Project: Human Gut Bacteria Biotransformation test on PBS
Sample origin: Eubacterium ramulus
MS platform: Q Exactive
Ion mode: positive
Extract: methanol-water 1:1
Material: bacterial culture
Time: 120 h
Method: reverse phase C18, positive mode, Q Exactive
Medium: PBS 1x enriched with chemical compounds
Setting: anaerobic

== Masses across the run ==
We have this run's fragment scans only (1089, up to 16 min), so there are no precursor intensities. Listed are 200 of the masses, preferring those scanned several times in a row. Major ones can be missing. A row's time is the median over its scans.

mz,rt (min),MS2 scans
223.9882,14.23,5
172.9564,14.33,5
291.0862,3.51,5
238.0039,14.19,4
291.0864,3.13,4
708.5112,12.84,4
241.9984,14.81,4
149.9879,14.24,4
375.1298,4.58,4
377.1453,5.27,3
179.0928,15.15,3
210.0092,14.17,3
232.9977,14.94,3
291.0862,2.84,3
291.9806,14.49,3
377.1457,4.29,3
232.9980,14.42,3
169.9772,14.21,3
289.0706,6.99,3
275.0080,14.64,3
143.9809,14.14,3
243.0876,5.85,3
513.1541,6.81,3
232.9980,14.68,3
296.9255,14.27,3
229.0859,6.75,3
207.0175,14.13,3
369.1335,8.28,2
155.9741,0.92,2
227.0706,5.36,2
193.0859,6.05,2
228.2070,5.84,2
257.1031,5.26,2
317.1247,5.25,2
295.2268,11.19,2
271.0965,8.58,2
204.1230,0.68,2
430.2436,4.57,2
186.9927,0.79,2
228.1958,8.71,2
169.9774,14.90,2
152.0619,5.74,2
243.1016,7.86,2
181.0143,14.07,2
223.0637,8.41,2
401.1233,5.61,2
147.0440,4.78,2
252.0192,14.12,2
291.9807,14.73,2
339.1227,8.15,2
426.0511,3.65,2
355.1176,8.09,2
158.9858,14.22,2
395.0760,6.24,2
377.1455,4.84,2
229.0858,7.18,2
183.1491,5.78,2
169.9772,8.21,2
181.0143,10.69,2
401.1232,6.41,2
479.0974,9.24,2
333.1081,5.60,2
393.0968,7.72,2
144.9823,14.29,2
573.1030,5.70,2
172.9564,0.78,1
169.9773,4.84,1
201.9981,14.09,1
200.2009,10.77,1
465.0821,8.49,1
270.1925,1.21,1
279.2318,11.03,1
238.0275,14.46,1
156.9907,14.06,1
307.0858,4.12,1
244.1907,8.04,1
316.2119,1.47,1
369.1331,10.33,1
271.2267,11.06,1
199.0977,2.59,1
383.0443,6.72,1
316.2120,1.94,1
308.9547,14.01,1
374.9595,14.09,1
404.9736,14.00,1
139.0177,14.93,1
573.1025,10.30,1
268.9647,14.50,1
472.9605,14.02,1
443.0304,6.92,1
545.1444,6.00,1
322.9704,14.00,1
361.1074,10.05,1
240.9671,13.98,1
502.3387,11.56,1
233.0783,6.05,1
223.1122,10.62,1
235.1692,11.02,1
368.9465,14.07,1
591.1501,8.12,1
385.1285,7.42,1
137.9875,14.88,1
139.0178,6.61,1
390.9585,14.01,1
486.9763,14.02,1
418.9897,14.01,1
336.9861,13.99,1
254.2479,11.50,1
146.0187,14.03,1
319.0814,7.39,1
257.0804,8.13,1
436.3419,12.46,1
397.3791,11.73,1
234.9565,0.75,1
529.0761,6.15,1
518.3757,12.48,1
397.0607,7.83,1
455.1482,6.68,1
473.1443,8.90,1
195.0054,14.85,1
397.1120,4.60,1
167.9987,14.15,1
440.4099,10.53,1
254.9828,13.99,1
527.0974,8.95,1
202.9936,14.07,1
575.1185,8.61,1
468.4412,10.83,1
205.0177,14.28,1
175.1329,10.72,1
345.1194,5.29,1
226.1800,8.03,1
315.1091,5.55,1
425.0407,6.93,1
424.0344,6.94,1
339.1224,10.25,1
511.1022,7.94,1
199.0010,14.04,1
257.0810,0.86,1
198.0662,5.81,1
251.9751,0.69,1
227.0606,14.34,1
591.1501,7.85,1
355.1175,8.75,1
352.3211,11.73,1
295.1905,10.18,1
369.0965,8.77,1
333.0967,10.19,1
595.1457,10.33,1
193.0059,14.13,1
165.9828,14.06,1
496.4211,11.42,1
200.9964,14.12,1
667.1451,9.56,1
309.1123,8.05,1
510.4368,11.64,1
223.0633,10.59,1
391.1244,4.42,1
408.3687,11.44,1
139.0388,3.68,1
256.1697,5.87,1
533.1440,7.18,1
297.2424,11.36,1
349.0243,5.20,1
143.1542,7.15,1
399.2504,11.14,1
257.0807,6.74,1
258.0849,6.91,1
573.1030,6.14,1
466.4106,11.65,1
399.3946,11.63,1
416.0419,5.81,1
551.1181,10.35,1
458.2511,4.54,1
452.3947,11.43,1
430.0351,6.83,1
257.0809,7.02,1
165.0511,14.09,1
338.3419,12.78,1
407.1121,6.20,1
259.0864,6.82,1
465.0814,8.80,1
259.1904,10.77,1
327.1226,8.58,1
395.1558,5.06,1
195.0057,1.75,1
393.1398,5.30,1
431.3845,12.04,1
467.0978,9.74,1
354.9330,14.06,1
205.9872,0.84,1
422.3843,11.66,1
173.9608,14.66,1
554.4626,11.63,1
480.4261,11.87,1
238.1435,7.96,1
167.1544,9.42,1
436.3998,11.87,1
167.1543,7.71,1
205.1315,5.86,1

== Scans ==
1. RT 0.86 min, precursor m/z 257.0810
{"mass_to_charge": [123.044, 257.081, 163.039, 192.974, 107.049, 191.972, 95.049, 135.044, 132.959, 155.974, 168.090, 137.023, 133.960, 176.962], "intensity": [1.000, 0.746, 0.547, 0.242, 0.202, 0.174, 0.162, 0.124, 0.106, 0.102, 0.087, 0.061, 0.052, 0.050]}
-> Likely Dihydrodaidzein, O=C1c2ccc(O)cc2OCC1c1ccc(O)cc1 (C15H12O4, [M+H]+). (p = 0.84). Likely class: Isoflavonoids.
Annotated peaks: m/z 95.049 C6H7O+ (*c1ccc(O)cc1); m/z 107.049 C7H7O+ loss of C8H6O3; m/z 123.044 C7H7O2+ loss of C8H6O2; m/z 135.044 C8H7O2+ loss of C7H6O2; m/z 137.023 C7H5O3+ loss of C8H8O; m/z 163.039 C9H7O3+ (*C1COc2cc(O)ccc2C1=O); m/z 257.081 C15H13O4+ precursor
Candidates for C15H12O4 [M+H]+, with the chance of each: Dihydrodaidzein, O=C1c2ccc(O)cc2OCC1c1ccc(O)cc1 0.84; 4,6-dihydroxy-2-(4-hydroxyphenyl)-2,3-dihydroinden-1-one, O=C1c2cc(O)cc(O)c2CC1c1ccc(O)cc1 0.03; not listed 0.13

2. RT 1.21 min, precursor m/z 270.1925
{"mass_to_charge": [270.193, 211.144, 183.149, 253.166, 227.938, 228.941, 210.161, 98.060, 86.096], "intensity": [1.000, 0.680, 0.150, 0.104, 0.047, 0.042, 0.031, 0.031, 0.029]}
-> [M+H]+ of C12H23N5O2; a weak lead is cyclo(L-Leu-Arg), CC(C)CC1NC(=O)C(CCCNC(=N)N)NC1=O or something close to it. (p = 0.52).
Annotated peaks: m/z 86.096 C5H12N+ loss of C7H12N4O2; m/z 98.060 C5H8NO+ loss of C7H16N4O; m/z 183.149 C10H19N2O+ loss of C2H5N3O; m/z 210.161 C11H20N3O+ loss of CH4N2O; m/z 211.144 C11H19N2O2+ loss of CH5N3; m/z 253.166 C12H21N4O2+ loss of NH3; m/z 270.193 C12H24N5O2+ precursor
Candidates for C12H23N5O2 [M+H]+, with the chance of each: cyclo(L-Leu-Arg), CC(C)CC1NC(=O)C(CCCNC(=N)N)NC1=O 0.38; CCC(C)C1NC(=O)C(CCCNC(=N)N)NC1=O (in silico) 0.07; not listed 0.55

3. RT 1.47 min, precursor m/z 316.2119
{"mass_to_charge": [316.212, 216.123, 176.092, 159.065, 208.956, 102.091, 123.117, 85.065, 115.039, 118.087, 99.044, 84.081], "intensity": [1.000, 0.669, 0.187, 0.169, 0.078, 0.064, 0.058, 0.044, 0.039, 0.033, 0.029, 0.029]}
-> Tentatively COC(=O)CCC(=O)OCCN1C(C)(C)CC(O)CC1(C)C (C16H29NO5, [M+H]+). (p = 0.64).
Annotated peaks: m/z 84.081 C5H10N+; m/z 85.065 C5H9O+; m/z 99.044 C5H7O2+; m/z 102.091 C5H12NO+; m/z 115.039 C5H7O3+; m/z 118.087 C5H12NO2+ loss of C11H18O3; m/z 123.117 C9H15+ loss of C7H15NO5; m/z 159.065 C7H11O4+ loss of C9H19NO; m/z 176.092 C7H14NO4+ loss of C9H16O; m/z 216.123 C10H18NO4+ loss of C6H12O; m/z 316.212 C16H30NO5+ precursor
Candidates for C16H29NO5 [M+H]+, with the chance of each: COC(=O)CCC(=O)OCCN1C(C)(C)CC(O)CC1(C)C 0.64; C=C(CC(=O)OC)OOCCN1C(C)(C)CC(O)CC1(C)C 0.06; COC(=O)CCC(=O)OCCN1C(C)(C)CCC(O)C1(C)C 0.03; not listed 0.27

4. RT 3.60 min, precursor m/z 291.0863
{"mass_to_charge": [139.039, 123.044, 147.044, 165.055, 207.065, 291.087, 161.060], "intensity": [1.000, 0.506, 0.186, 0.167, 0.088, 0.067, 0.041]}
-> C15H14O6, seen as [M+H]+. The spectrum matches epicatechin, Oc1cc(O)c2c(c1)OC(c1ccc(O)c(O)c1)C(O)C2 (MSI level 2). The isomer 3`,4,4`,5,7-Pentahydroxyflavan (Oc1cc(O)c2c(c1)OC(c1ccc(O)c(O)c1)CC2O) fits about as well. Class: Phenylpropanoids and polyketides / Flavonoids.
Annotated peaks: m/z 123.044 C7H7O2+ loss of C8H8O4; m/z 139.039 C7H7O3+ loss of C8H8O3; m/z 147.044 C9H7O2+ loss of C6H8O4; m/z 161.060 C10H9O2+ loss of C5H6O4; m/z 165.055 C9H9O3+ loss of C6H6O3; m/z 207.065 C11H11O4+ loss of C4H4O2; m/z 291.087 C15H15O6+ precursor

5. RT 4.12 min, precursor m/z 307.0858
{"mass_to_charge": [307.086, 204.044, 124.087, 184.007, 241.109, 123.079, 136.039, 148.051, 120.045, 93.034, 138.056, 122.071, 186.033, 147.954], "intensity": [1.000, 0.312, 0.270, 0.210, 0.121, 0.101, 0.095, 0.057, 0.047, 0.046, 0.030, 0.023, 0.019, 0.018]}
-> Likely Cc1cc(C)nc(NS(=O)(=O)c2ccc(NC=O)cc2)n1 (C13H14N4O3S, [M+H]+). (p = 0.73). Likely class: Benzene and substituted derivatives.
Annotated peaks: m/z 93.034 C6H5O+; m/z 120.045 C7H6NO+ (*c1ccc(NC=O)cc1); m/z 122.071 C6H8N3+ (*Nc1nc(C)cc(C)n1); m/z 123.079 C6H9N3+•; m/z 124.087 C6H10N3+ (*Nc1nc(C)cc(C)n1); m/z 136.039 C7H6NO2+ loss of C6H9N3OS; m/z 138.056 C7H8NO2+ loss of C6H7N3OS; m/z 148.051 C7H6N3O+ loss of C6H9NO2S; m/z 184.007 C7H6NO3S+ (*S(=O)(=O)c1ccc(NC=O)cc1); m/z 186.033 C6H8N3O2S+ (*S(=O)(=O)Nc1nc(C)cc(C)n1); m/z 204.044 C6H10N3O3S+ loss of C7H5N; m/z 241.109 C13H13N4O+ loss of H2O2S; m/z 307.086 C13H15N4O3S+ precursor
Candidates for C13H14N4O3S [M+H]+, with the chance of each: Cc1cc(C)nc(NS(=O)(=O)c2ccc(NC=O)cc2)n1 0.73; not listed 0.27

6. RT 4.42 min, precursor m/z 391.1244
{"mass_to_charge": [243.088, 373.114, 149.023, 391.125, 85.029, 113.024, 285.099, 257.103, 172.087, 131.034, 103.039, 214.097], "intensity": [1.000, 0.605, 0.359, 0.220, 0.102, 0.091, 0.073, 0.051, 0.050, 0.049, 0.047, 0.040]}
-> Tentatively Cc1cc2nc3c(=O)[nH]c(=O)nc-3n(CC(O)C(O)C(O)C(=O)O)c2cc1C (C17H18N4O7, [M+H]+). (p = 0.60). Likely class: Pteridines and derivatives.
Annotated peaks: m/z 85.029 C4H5O2+; m/z 103.039 C4H7O3+; m/z 113.024 C5H5O3+; m/z 131.034 C5H7O4+; m/z 149.023 C8H5O3+; m/z 172.087 C10H10N3+; m/z 214.097 C12H12N3O+ loss of C5H7NO6; m/z 243.088 C12H11N4O2+ loss of C5H8O5; m/z 285.099 C14H13N4O3+ loss of C3H6O4; m/z 373.114 C17H17N4O6+ loss of H2O; m/z 391.125 C17H19N4O7+ precursor
Candidates for C17H18N4O7 [M+H]+, with the chance of each: Cc1cc2nc3c(=O)[nH]c(=O)nc-3n(CC(O)C(O)C(O)C(=O)O)c2cc1C 0.60; not listed 0.40

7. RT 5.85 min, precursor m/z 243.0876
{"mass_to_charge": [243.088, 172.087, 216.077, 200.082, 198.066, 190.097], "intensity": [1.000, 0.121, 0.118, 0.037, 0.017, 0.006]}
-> Neutral formula C12H10N4O2 ([M+H]+); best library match lumichrome, SMILES n1c(O)nc2nc3cc(C)c(C)cc3nc2c1O. Belongs to Organoheterocyclic compounds > Pteridines and derivatives.
Annotated peaks: m/z 172.087 C10H10N3+ loss of C2HNO2; m/z 198.066 C11H8N3O+ loss of CH3NO; m/z 200.082 C11H10N3O+ loss of HNCO; m/z 216.077 C11H10N3O2+ loss of HCN; m/z 243.088 C12H11N4O2+ precursor

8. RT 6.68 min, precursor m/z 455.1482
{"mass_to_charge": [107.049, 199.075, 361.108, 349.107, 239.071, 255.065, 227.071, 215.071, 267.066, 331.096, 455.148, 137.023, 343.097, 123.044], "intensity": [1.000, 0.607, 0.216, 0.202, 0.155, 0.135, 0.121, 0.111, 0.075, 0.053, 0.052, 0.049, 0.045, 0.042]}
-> Level 2: epsilon-viniferin | C28H22O6 | [M+H]+ | Oc1ccc(C=Cc2cc(O)cc3c2C(c2cc(O)cc(O)c2)C(c2ccc(O)cc2)O3)cc1. Compound class: 2-arylbenzofuran flavonoids.
Annotated peaks: m/z 107.049 C7H7O+; m/z 123.044 C7H7O2+; m/z 137.023 C7H5O3+; m/z 199.075 C13H11O2+; m/z 215.071 C13H11O3+; m/z 239.071 C15H11O3+; m/z 255.065 C15H11O4+; m/z 267.066 C16H11O4+ loss of C12H12O2; m/z 343.097 C22H15O4+ loss of C6H8O2; m/z 349.107 C21H17O5+ loss of C7H6O; m/z 455.148 C28H23O6+ precursor

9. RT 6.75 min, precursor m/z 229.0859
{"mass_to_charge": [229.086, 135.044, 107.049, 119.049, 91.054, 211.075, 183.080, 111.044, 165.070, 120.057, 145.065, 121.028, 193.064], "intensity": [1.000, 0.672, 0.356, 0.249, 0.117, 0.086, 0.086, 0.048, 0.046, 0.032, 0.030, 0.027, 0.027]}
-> Likely O=C1C=C(C=Cc2ccc(O)cc2)C=C(O)C1 (C14H12O3, [M+H]+). (p = 0.75). Likely class: Stilbenes.
Annotated peaks: m/z 91.054 C7H7+ benzyl/tropylium; m/z 107.049 C7H7O+ loss of C7H6O2; m/z 111.044 C6H7O2+ (*C1=CC(=O)CC(O)=C1); m/z 119.049 C8H7O+ (*C=Cc1ccc(O)cc1); m/z 121.028 C7H5O2+ loss of C7H8O; m/z 135.044 C8H7O2+ (*C=CC1=CC(=O)CC(O)=C1); m/z 145.065 C10H9O+ loss of C4H4O2; m/z 165.070 C13H9+ loss of CH2O2 + H2O; m/z 183.080 C13H11O+ loss of CH2O2; m/z 193.064 C14H9O+ loss of 2 H2O; m/z 211.075 C14H11O2+ loss of H2O; m/z 229.086 C14H13O3+ precursor
Candidates for C14H12O3 [M+H]+, with the chance of each: O=C1C=C(C=Cc2ccc(O)cc2)C=C(O)C1 0.75; not listed 0.25

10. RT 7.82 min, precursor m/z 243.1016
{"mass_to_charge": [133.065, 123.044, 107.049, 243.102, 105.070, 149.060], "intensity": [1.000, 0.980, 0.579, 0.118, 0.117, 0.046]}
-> Level 2: Equol | C15H14O3 | [M+H]+ | Oc1ccc(C2COc3cc(O)ccc3C2)cc1.
Annotated peaks: m/z 105.070 C8H9+ loss of C7H6O3; m/z 107.049 C7H7O+ hydroxybenzyl; m/z 123.044 C7H7O2+ loss of C8H8O; m/z 133.065 C9H9O+ loss of C6H6O2; m/z 149.060 C9H9O2+ (*C1COc2cc(O)ccc2C1); m/z 243.102 C15H15O3+ precursor

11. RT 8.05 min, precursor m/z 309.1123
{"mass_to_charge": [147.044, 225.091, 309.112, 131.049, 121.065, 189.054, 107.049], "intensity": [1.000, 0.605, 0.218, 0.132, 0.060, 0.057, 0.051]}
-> Neutral formula C19H16O4 ([M+H]+); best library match Bisdemethoxycurcumin, SMILES O=C(C=Cc1ccc(O)cc1)CC(=O)C=Cc1ccc(O)cc1. The isomer 5-hydroxy-1,7-bis(4-hydroxyphenyl)hepta-1,4,6-trien-3-one (O=C(C=Cc1ccc(O)cc1)C=C(O)C=Cc1ccc(O)cc1) fits about as well.
Annotated peaks: m/z 107.049 C7H7O+; m/z 121.065 C8H9O+ loss of C11H8O3; m/z 131.049 C9H7O+ loss of C10H10O3; m/z 147.044 C9H7O2+ loss of C10H10O2; m/z 189.054 C11H9O3+ loss of C8H8O; m/z 225.091 C15H13O2+ loss of C4H4O2; m/z 309.112 C19H17O4+ precursor

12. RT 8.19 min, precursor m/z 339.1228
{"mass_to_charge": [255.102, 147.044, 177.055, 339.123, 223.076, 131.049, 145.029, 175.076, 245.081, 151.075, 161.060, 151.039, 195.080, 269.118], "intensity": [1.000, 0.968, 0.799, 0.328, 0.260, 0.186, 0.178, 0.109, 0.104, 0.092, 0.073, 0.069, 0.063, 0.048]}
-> Level 2: Demethoxycurcumin | C20H18O5 | [M+H]+ | COc1cc(C=CC(=O)CC(=O)C=Cc2ccc(O)cc2)ccc1O. Belongs to Diarylheptanoids.
Annotated peaks: m/z 131.049 C9H7O+; m/z 145.029 C9H5O2+ loss of C11H14O3; m/z 147.044 C9H7O2+ coumaroyl acylium; m/z 151.039 C8H7O3+ loss of C12H12O2; m/z 151.075 C9H11O2+ loss of C11H8O3; m/z 161.060 C10H9O2+ (*CC(=O)C=Cc1ccc(O)cc1); m/z 175.076 C11H11O2+ loss of C9H8O3; m/z 177.055 C10H9O3+ feruloyl acylium; m/z 223.076 C15H11O2+ loss of C5H8O3; m/z 245.081 C14H13O4+ (*C=CC(=O)CC(=O)C=Cc1ccc(O)c(OC)c1); m/z 255.102 C16H15O3+ loss of C4H4O2; m/z 269.118 C17H17O3+ loss of C3H2O2; m/z 339.123 C20H19O5+ precursor

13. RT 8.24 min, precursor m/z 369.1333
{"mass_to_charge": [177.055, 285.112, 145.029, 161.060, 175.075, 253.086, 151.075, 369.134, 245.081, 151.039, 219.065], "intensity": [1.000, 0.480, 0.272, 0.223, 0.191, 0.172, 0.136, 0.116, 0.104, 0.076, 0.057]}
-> [M+H]+, C21H20O6, COc1cc(C=CC(=O)CC(=O)C=Cc2ccc(O)c(OC)c2)ccc1O, curcumin [level 2] The spectrum does not separate it from COc1ccc(C=CC(=O)CC(=O)C=Cc2cccc(O)c2OC)cc1O.
Annotated peaks: m/z 145.029 C9H5O2+; m/z 151.039 C8H7O3+; m/z 151.075 C9H11O2+; m/z 161.060 C10H9O2+; m/z 175.075 C11H11O2+ loss of C10H10O4; m/z 177.055 C10H9O3+ loss of C11H12O3; m/z 219.065 C12H11O4+ loss of C9H10O2; m/z 245.081 C14H13O4+ loss of C7H8O2; m/z 253.086 C16H13O3+ loss of C5H8O3; m/z 285.112 C17H17O4+ loss of C4H4O2; m/z 369.134 C21H21O6+ precursor

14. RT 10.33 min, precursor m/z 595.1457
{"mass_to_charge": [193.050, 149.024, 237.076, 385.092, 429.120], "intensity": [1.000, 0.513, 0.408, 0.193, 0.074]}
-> Tentatively O=C(O)c1ccc(C(=O)OCCOC(=O)c2ccc(C(=O)OCCOC(=O)c3ccc(C(=O)OCCO)cc3)cc2)cc1 (C30H26O13, [M+H]+). (p = 0.58).
Annotated peaks: m/z 149.024 C8H5O3+; m/z 193.050 C10H9O4+; m/z 237.076 C12H13O5+; m/z 385.092 C20H17O8+
Candidates for C30H26O13 [M+H]+, with the chance of each: O=C(O)c1ccc(C(=O)OCCOC(=O)c2ccc(C(=O)OCCOC(=O)c3ccc(C(=O)OCCO)cc3)cc2)cc1 0.58; not listed 0.42

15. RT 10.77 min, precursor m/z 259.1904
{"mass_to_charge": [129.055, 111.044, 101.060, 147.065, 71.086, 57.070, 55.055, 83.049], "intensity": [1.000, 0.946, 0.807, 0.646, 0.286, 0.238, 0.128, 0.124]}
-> [M+H]+ of C14H26O4; probably Mono(2-ethylhexyl) adipate, CCCCC(CC)COC(=O)CCCCC(=O)O or a near isomer. (p = 0.83). Likely class: Fatty Acyls.
Annotated peaks: m/z 55.055 C4H7+; m/z 57.070 C4H9+; m/z 71.086 C5H11+ loss of C9H16O4; m/z 83.049 C5H7O+ loss of C9H20O3; m/z 101.060 C5H9O2+ loss of C9H18O2; m/z 111.044 C6H7O2+; m/z 129.055 C6H9O3+ loss of C8H18O; m/z 147.065 C6H11O4+ loss of C8H16
Candidates for C14H26O4 [M+H]+, with the chance of each: Mono(2-ethylhexyl) adipate, CCCCC(CC)COC(=O)CCCCC(=O)O 0.40; Diisobutyl adipate, CC(C)COC(=O)CCCCC(=O)OCC(C)C 0.04; not listed 0.56

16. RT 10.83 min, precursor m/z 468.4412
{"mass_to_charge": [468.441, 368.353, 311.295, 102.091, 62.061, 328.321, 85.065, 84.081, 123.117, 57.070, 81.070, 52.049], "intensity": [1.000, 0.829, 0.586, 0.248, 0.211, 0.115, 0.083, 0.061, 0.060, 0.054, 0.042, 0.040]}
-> [M+H]+ of C29H57NO3; probably CCCCCCCCCCCCCCCCCC(=O)OCCN1C(C)(C)CC(O)CC1(C)C or a near isomer. (p = 0.72). Likely class: Fatty Acyls.
Annotated peaks: m/z 57.070 C4H9+; m/z 62.061 C2H8NO+; m/z 81.070 C6H9+; m/z 84.081 C5H10N+; m/z 85.065 C5H9O+; m/z 102.091 C5H12NO+; m/z 123.117 C9H15+; m/z 311.295 C20H39O2+ loss of C9H19NO; m/z 328.321 C20H42NO2+ loss of C9H16O; m/z 368.353 C23H46NO2+ loss of C6H12O; m/z 468.441 C29H58NO3+ precursor

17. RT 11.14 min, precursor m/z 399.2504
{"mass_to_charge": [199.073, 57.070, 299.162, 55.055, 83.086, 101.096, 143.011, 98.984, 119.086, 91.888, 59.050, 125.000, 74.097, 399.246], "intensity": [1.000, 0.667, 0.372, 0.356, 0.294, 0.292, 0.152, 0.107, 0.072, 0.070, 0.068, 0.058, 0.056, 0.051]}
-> [M+H]+ of C18H39O7P: Tri(butoxyethyl)phosphate, CCCCOCCOP(=O)(OCCOCCCC)OCCOCCCC. (p = 0.97). Likely class: Organic phosphoric acids and derivatives.
Annotated peaks: m/z 55.055 C4H7+; m/z 57.070 C4H9+ (*CCCC); m/z 59.050 C3H7O+; m/z 83.086 C6H11+; m/z 98.984 H4O4P+; m/z 101.096 C6H13O+ (*CCOCCCC); m/z 119.086 C9H11+; m/z 125.000 C2H6O4P+; m/z 143.011 C2H8O5P+; m/z 199.073 C6H16O5P+; m/z 299.162 C12H28O6P+ (*OP(=O)(OCCOCCCC)OCCOCCCC)
Candidates for C18H39O7P [M+H]+, with the chance of each: Tri(butoxyethyl)phosphate, CCCCOCCOP(=O)(OCCOCCCC)OCCOCCCC 0.97; not listed 0.03

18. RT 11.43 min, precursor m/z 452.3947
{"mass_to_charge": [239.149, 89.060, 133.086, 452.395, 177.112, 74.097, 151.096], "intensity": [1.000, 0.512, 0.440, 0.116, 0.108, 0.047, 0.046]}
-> [M+NH4]+ of C24H50O6; probably CCCCCCCCCCCCCCOCCOCCOCCOCCOCCO or a near isomer. (p = 0.74). Likely class: Organooxygen compounds.
Annotated peaks: m/z 151.096 C6H15O4+; m/z 239.149 C10H23O6+; m/z 452.395 C24H54NO6+ precursor

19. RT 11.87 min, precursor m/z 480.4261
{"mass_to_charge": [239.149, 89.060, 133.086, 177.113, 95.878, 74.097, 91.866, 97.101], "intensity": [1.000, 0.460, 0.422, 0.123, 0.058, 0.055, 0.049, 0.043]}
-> [M+NH4]+ of C26H54O6; a weak lead is 2-[2-[2-[2-(2-hexadecoxyethoxy)ethoxy]ethoxy]ethoxy]ethanol, CCCCCCCCCCCCCCCCOCCOCCOCCOCCOCCO or something close to it. (p = 0.55). Likely class: Organooxygen compounds.
Annotated peaks: m/z 97.101 C7H13+; m/z 239.149 C10H23O6+

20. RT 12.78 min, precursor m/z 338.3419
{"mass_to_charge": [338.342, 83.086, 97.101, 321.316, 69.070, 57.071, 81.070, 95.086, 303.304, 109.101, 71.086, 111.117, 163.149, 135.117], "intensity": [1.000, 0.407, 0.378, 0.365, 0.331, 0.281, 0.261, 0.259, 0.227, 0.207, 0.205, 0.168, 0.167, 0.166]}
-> FA 22:1 amide, C22H43NO, [M+H]+ (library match). The chain is known only by its carbons and double bonds. Class: fatty acid amide.
Annotated peaks: m/z 57.071 C4H9+; m/z 69.070 C5H9+; m/z 71.086 C5H11+; m/z 81.070 C6H9+; m/z 83.086 C6H11+; m/z 95.086 C7H11+; m/z 97.101 C7H13+; m/z 109.101 C8H13+; m/z 111.117 C8H15+; m/z 135.117 C10H15+; m/z 163.149 C12H19+; m/z 303.304 C22H39+ loss of H2O + NH3; m/z 321.316 C22H41O+ loss of NH3; m/z 338.342 C22H44NO+ precursor

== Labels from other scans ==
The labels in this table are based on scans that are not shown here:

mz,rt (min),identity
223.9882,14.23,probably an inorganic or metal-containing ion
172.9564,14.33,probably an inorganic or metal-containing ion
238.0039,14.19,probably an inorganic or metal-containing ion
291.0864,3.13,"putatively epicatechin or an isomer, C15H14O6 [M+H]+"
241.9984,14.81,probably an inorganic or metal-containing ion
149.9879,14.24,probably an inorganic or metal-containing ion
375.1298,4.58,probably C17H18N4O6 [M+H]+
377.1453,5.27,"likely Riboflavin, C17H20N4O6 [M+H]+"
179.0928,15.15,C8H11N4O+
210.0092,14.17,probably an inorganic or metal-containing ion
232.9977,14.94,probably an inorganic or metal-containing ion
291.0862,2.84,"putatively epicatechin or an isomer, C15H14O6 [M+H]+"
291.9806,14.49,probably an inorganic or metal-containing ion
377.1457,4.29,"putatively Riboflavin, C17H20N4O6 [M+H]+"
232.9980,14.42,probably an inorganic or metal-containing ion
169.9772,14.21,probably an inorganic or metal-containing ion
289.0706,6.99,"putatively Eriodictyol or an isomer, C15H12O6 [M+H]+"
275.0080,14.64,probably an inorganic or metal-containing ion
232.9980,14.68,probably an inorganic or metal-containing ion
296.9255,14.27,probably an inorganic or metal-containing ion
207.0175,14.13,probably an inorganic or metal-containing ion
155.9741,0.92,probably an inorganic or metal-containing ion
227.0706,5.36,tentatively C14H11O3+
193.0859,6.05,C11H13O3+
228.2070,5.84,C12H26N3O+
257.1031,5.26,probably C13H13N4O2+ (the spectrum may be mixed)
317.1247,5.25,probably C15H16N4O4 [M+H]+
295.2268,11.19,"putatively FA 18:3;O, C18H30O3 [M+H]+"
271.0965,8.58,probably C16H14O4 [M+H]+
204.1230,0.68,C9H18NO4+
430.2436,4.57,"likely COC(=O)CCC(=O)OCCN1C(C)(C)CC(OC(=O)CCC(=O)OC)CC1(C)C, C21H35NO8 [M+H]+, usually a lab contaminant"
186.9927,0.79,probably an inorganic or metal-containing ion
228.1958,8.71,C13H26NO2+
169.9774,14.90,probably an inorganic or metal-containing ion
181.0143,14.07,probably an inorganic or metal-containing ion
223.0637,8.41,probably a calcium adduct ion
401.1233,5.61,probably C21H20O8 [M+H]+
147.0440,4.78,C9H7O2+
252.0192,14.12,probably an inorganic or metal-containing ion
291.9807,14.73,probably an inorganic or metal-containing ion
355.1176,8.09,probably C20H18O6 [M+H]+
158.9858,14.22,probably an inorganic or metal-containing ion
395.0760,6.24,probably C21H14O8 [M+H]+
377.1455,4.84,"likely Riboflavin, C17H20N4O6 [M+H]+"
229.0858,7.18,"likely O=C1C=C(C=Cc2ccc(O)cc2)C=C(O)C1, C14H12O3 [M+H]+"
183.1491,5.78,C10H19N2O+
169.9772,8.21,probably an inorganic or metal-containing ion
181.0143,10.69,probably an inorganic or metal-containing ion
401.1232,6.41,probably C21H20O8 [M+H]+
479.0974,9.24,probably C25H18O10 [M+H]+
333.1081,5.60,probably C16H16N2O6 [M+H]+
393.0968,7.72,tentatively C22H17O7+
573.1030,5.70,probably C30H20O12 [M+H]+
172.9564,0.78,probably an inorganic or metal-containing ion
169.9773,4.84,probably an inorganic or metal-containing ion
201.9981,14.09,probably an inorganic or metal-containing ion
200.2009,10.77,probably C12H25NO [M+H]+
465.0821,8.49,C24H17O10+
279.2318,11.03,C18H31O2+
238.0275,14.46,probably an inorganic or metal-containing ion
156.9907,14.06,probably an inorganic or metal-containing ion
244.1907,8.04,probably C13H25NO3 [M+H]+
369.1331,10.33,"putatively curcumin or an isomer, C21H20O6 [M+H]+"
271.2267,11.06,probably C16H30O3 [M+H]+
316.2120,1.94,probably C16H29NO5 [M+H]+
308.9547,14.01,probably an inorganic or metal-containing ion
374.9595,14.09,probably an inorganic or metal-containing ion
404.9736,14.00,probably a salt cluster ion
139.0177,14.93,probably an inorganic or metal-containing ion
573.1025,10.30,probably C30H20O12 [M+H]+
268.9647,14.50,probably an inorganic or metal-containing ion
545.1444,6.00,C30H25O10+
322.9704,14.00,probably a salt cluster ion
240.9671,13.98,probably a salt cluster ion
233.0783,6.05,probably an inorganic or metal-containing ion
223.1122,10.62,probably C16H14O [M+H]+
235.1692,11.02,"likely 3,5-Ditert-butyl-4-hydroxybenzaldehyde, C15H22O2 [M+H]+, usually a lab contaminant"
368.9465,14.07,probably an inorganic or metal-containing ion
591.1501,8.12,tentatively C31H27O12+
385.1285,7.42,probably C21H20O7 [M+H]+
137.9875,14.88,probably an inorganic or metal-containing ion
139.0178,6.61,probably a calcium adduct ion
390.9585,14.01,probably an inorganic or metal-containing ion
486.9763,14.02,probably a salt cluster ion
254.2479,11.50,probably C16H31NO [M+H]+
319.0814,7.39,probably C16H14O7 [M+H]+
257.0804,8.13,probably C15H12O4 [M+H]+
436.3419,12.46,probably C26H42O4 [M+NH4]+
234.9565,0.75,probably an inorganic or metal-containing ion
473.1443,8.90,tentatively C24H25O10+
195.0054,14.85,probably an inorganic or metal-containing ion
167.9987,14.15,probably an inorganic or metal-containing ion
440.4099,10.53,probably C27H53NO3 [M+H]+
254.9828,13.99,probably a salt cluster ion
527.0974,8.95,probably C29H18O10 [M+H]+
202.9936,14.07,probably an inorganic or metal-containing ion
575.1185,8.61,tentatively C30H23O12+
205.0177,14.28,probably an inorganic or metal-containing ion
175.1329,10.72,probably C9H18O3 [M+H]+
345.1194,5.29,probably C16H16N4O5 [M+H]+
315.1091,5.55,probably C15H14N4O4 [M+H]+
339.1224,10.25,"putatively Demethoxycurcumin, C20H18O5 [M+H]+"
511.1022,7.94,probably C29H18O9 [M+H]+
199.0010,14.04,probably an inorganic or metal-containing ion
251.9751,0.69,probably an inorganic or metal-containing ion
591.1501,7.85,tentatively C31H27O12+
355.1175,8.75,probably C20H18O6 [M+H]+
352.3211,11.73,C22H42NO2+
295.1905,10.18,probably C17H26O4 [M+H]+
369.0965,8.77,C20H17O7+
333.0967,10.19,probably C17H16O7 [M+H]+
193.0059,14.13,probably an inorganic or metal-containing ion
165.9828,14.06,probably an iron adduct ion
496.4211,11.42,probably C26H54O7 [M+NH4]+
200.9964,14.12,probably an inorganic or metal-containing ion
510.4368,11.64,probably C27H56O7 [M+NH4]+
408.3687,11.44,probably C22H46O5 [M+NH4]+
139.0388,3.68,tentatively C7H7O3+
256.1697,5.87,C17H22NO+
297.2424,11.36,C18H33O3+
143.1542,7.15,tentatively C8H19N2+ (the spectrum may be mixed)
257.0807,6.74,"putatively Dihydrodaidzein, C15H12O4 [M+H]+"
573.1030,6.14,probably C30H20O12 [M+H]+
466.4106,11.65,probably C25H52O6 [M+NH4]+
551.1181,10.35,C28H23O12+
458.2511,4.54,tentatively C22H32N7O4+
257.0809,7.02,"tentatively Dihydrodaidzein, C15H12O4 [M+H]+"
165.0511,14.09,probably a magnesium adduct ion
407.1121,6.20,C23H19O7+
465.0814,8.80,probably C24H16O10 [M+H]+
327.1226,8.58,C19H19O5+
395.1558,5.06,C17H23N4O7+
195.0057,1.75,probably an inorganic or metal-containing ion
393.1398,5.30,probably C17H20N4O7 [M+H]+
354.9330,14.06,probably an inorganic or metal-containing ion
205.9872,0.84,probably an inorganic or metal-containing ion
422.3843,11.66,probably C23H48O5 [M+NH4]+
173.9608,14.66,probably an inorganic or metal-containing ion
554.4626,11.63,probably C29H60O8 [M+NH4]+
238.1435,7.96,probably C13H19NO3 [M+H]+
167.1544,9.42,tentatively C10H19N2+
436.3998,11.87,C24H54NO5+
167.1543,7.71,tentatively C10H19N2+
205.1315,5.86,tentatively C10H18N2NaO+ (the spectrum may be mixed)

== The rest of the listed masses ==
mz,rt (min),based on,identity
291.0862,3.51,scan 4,"putatively epicatechin or an isomer, C15H14O6 [M+H]+"
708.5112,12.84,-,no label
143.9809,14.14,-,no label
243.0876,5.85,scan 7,"putatively lumichrome, C12H10N4O2 [M+H]+"
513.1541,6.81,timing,probably [2M+H]+ of the molecule that gives 257.0807 (putatively Dihydrodaidzein)
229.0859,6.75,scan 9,"likely O=C1C=C(C=Cc2ccc(O)cc2)C=C(O)C1, C14H12O3 [M+H]+"
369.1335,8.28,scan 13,"putatively curcumin or an isomer, C21H20O6 [M+H]+"
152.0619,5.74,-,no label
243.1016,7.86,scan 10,"putatively Equol, C15H14O3 [M+H]+"
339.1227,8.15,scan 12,"putatively Demethoxycurcumin, C20H18O5 [M+H]+"
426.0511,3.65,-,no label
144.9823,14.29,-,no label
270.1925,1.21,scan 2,"tentatively cyclo(L-Leu-Arg) or an isomer, C12H23N5O2 [M+H]+"
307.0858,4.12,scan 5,"likely Cc1cc(C)nc(NS(=O)(=O)c2ccc(NC=O)cc2)n1, C13H14N4O3S [M+H]+"
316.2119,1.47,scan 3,"tentatively COC(=O)CCC(=O)OCCN1C(C)(C)CC(O)CC1(C)C, C16H29NO5 [M+H]+, usually a lab contaminant"
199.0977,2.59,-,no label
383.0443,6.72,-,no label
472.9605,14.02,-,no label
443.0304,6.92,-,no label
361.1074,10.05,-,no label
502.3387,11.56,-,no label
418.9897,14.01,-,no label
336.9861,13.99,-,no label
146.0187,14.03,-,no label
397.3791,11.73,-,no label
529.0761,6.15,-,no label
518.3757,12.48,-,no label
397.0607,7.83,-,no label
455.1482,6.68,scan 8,"putatively epsilon-viniferin, C28H22O6 [M+H]+"
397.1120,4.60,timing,probably [M+Na]+ of the molecule that gives 375.1298 (C17H18N4O6)
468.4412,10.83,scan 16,"likely CCCCCCCCCCCCCCCCCC(=O)OCCN1C(C)(C)CC(O)CC1(C)C or an isomer, C29H57NO3 [M+H]+, usually a lab contaminant"
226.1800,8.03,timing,probably [M+H-H2O]+ of the molecule that gives 244.1907 (C13H25NO3)
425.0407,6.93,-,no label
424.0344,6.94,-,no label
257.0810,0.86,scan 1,"likely Dihydrodaidzein, C15H12O4 [M+H]+"
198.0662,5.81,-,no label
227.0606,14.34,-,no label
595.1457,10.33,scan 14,"tentatively O=C(O)c1ccc(C(=O)OCCOC(=O)c2ccc(C(=O)OCCOC(=O)c3ccc(C(=O)OCCO)cc3)cc2)cc1, C30H26O13 [M+H]+, usually a lab contaminant"
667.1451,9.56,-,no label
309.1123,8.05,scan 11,"putatively Bisdemethoxycurcumin or an isomer, C19H16O4 [M+H]+"
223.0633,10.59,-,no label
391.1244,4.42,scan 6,"tentatively Cc1cc2nc3c(=O)[nH]c(=O)nc-3n(CC(O)C(O)C(O)C(=O)O)c2cc1C, C17H18N4O7 [M+H]+"
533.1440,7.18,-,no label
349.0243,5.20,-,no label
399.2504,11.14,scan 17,"Tri(butoxyethyl)phosphate, C18H39O7P [M+H]+, usually a lab contaminant"
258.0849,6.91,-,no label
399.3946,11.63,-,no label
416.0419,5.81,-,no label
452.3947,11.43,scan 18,"likely CCCCCCCCCCCCCCOCCOCCOCCOCCOCCO or an isomer, C24H50O6 [M+NH4]+, usually a lab contaminant"
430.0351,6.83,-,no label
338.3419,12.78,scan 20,"putatively FA 22:1 amide, C22H43NO [M+H]+, usually a lab contaminant"
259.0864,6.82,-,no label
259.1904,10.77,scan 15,"likely Mono(2-ethylhexyl) adipate or an isomer, C14H26O4 [M+H]+, usually a lab contaminant"
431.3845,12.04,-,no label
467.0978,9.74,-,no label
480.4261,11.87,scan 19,"tentatively 2-[2-[2-[2-(2-hexadecoxyethoxy)ethoxy]ethoxy]ethoxy]ethanol or an isomer, C26H54O6 [M+NH4]+, usually a lab contaminant"

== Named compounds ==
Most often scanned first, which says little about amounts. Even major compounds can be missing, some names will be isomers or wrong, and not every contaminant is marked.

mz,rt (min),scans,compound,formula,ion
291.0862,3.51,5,putatively epicatechin or an isomer,C15H14O6,[M+H]+
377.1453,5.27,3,likely Riboflavin,C17H20N4O6,[M+H]+
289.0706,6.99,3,putatively Eriodictyol or an isomer,C15H12O6,[M+H]+
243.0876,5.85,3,putatively lumichrome,C12H10N4O2,[M+H]+
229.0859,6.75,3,likely O=C1C=C(C=Cc2ccc(O)cc2)C=C(O)C1,C14H12O3,[M+H]+
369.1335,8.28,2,putatively curcumin or an isomer,C21H20O6,[M+H]+
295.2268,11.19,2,putatively FA 18:3;O,C18H30O3,[M+H]+
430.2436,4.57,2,"likely COC(=O)CCC(=O)OCCN1C(C)(C)CC(OC(=O)CCC(=O)OC)CC1(C)C, usually a lab contaminant",C21H35NO8,[M+H]+
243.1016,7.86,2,putatively Equol,C15H14O3,[M+H]+
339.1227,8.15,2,putatively Demethoxycurcumin,C20H18O5,[M+H]+
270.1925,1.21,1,tentatively cyclo(L-Leu-Arg) or an isomer,C12H23N5O2,[M+H]+
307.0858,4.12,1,likely Cc1cc(C)nc(NS(=O)(=O)c2ccc(NC=O)cc2)n1,C13H14N4O3S,[M+H]+
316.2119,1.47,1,"tentatively COC(=O)CCC(=O)OCCN1C(C)(C)CC(O)CC1(C)C, usually a lab contaminant",C16H29NO5,[M+H]+
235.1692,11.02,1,"likely 3,5-Ditert-butyl-4-hydroxybenzaldehyde, usually a lab contaminant",C15H22O2,[M+H]+
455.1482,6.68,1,putatively epsilon-viniferin,C28H22O6,[M+H]+
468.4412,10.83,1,"likely CCCCCCCCCCCCCCCCCC(=O)OCCN1C(C)(C)CC(O)CC1(C)C or an isomer, usually a lab contaminant",C29H57NO3,[M+H]+
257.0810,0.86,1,likely Dihydrodaidzein,C15H12O4,[M+H]+
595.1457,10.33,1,"tentatively O=C(O)c1ccc(C(=O)OCCOC(=O)c2ccc(C(=O)OCCOC(=O)c3ccc(C(=O)OCCO)cc3)cc2)cc1, usually a lab contaminant",C30H26O13,[M+H]+
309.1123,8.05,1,putatively Bisdemethoxycurcumin or an isomer,C19H16O4,[M+H]+
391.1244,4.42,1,tentatively Cc1cc2nc3c(=O)[nH]c(=O)nc-3n(CC(O)C(O)C(O)C(=O)O)c2cc1C,C17H18N4O7,[M+H]+
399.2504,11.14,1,"Tri(butoxyethyl)phosphate, usually a lab contaminant",C18H39O7P,[M+H]+
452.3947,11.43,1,"likely CCCCCCCCCCCCCCOCCOCCOCCOCCOCCO or an isomer, usually a lab contaminant",C24H50O6,[M+NH4]+
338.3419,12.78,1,"putatively FA 22:1 amide, usually a lab contaminant",C22H43NO,[M+H]+
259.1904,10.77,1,"likely Mono(2-ethylhexyl) adipate or an isomer, usually a lab contaminant",C14H26O4,[M+H]+
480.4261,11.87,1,"tentatively 2-[2-[2-[2-(2-hexadecoxyethoxy)ethoxy]ethoxy]ethoxy]ethanol or an isomer, usually a lab contaminant",C26H54O6,[M+NH4]+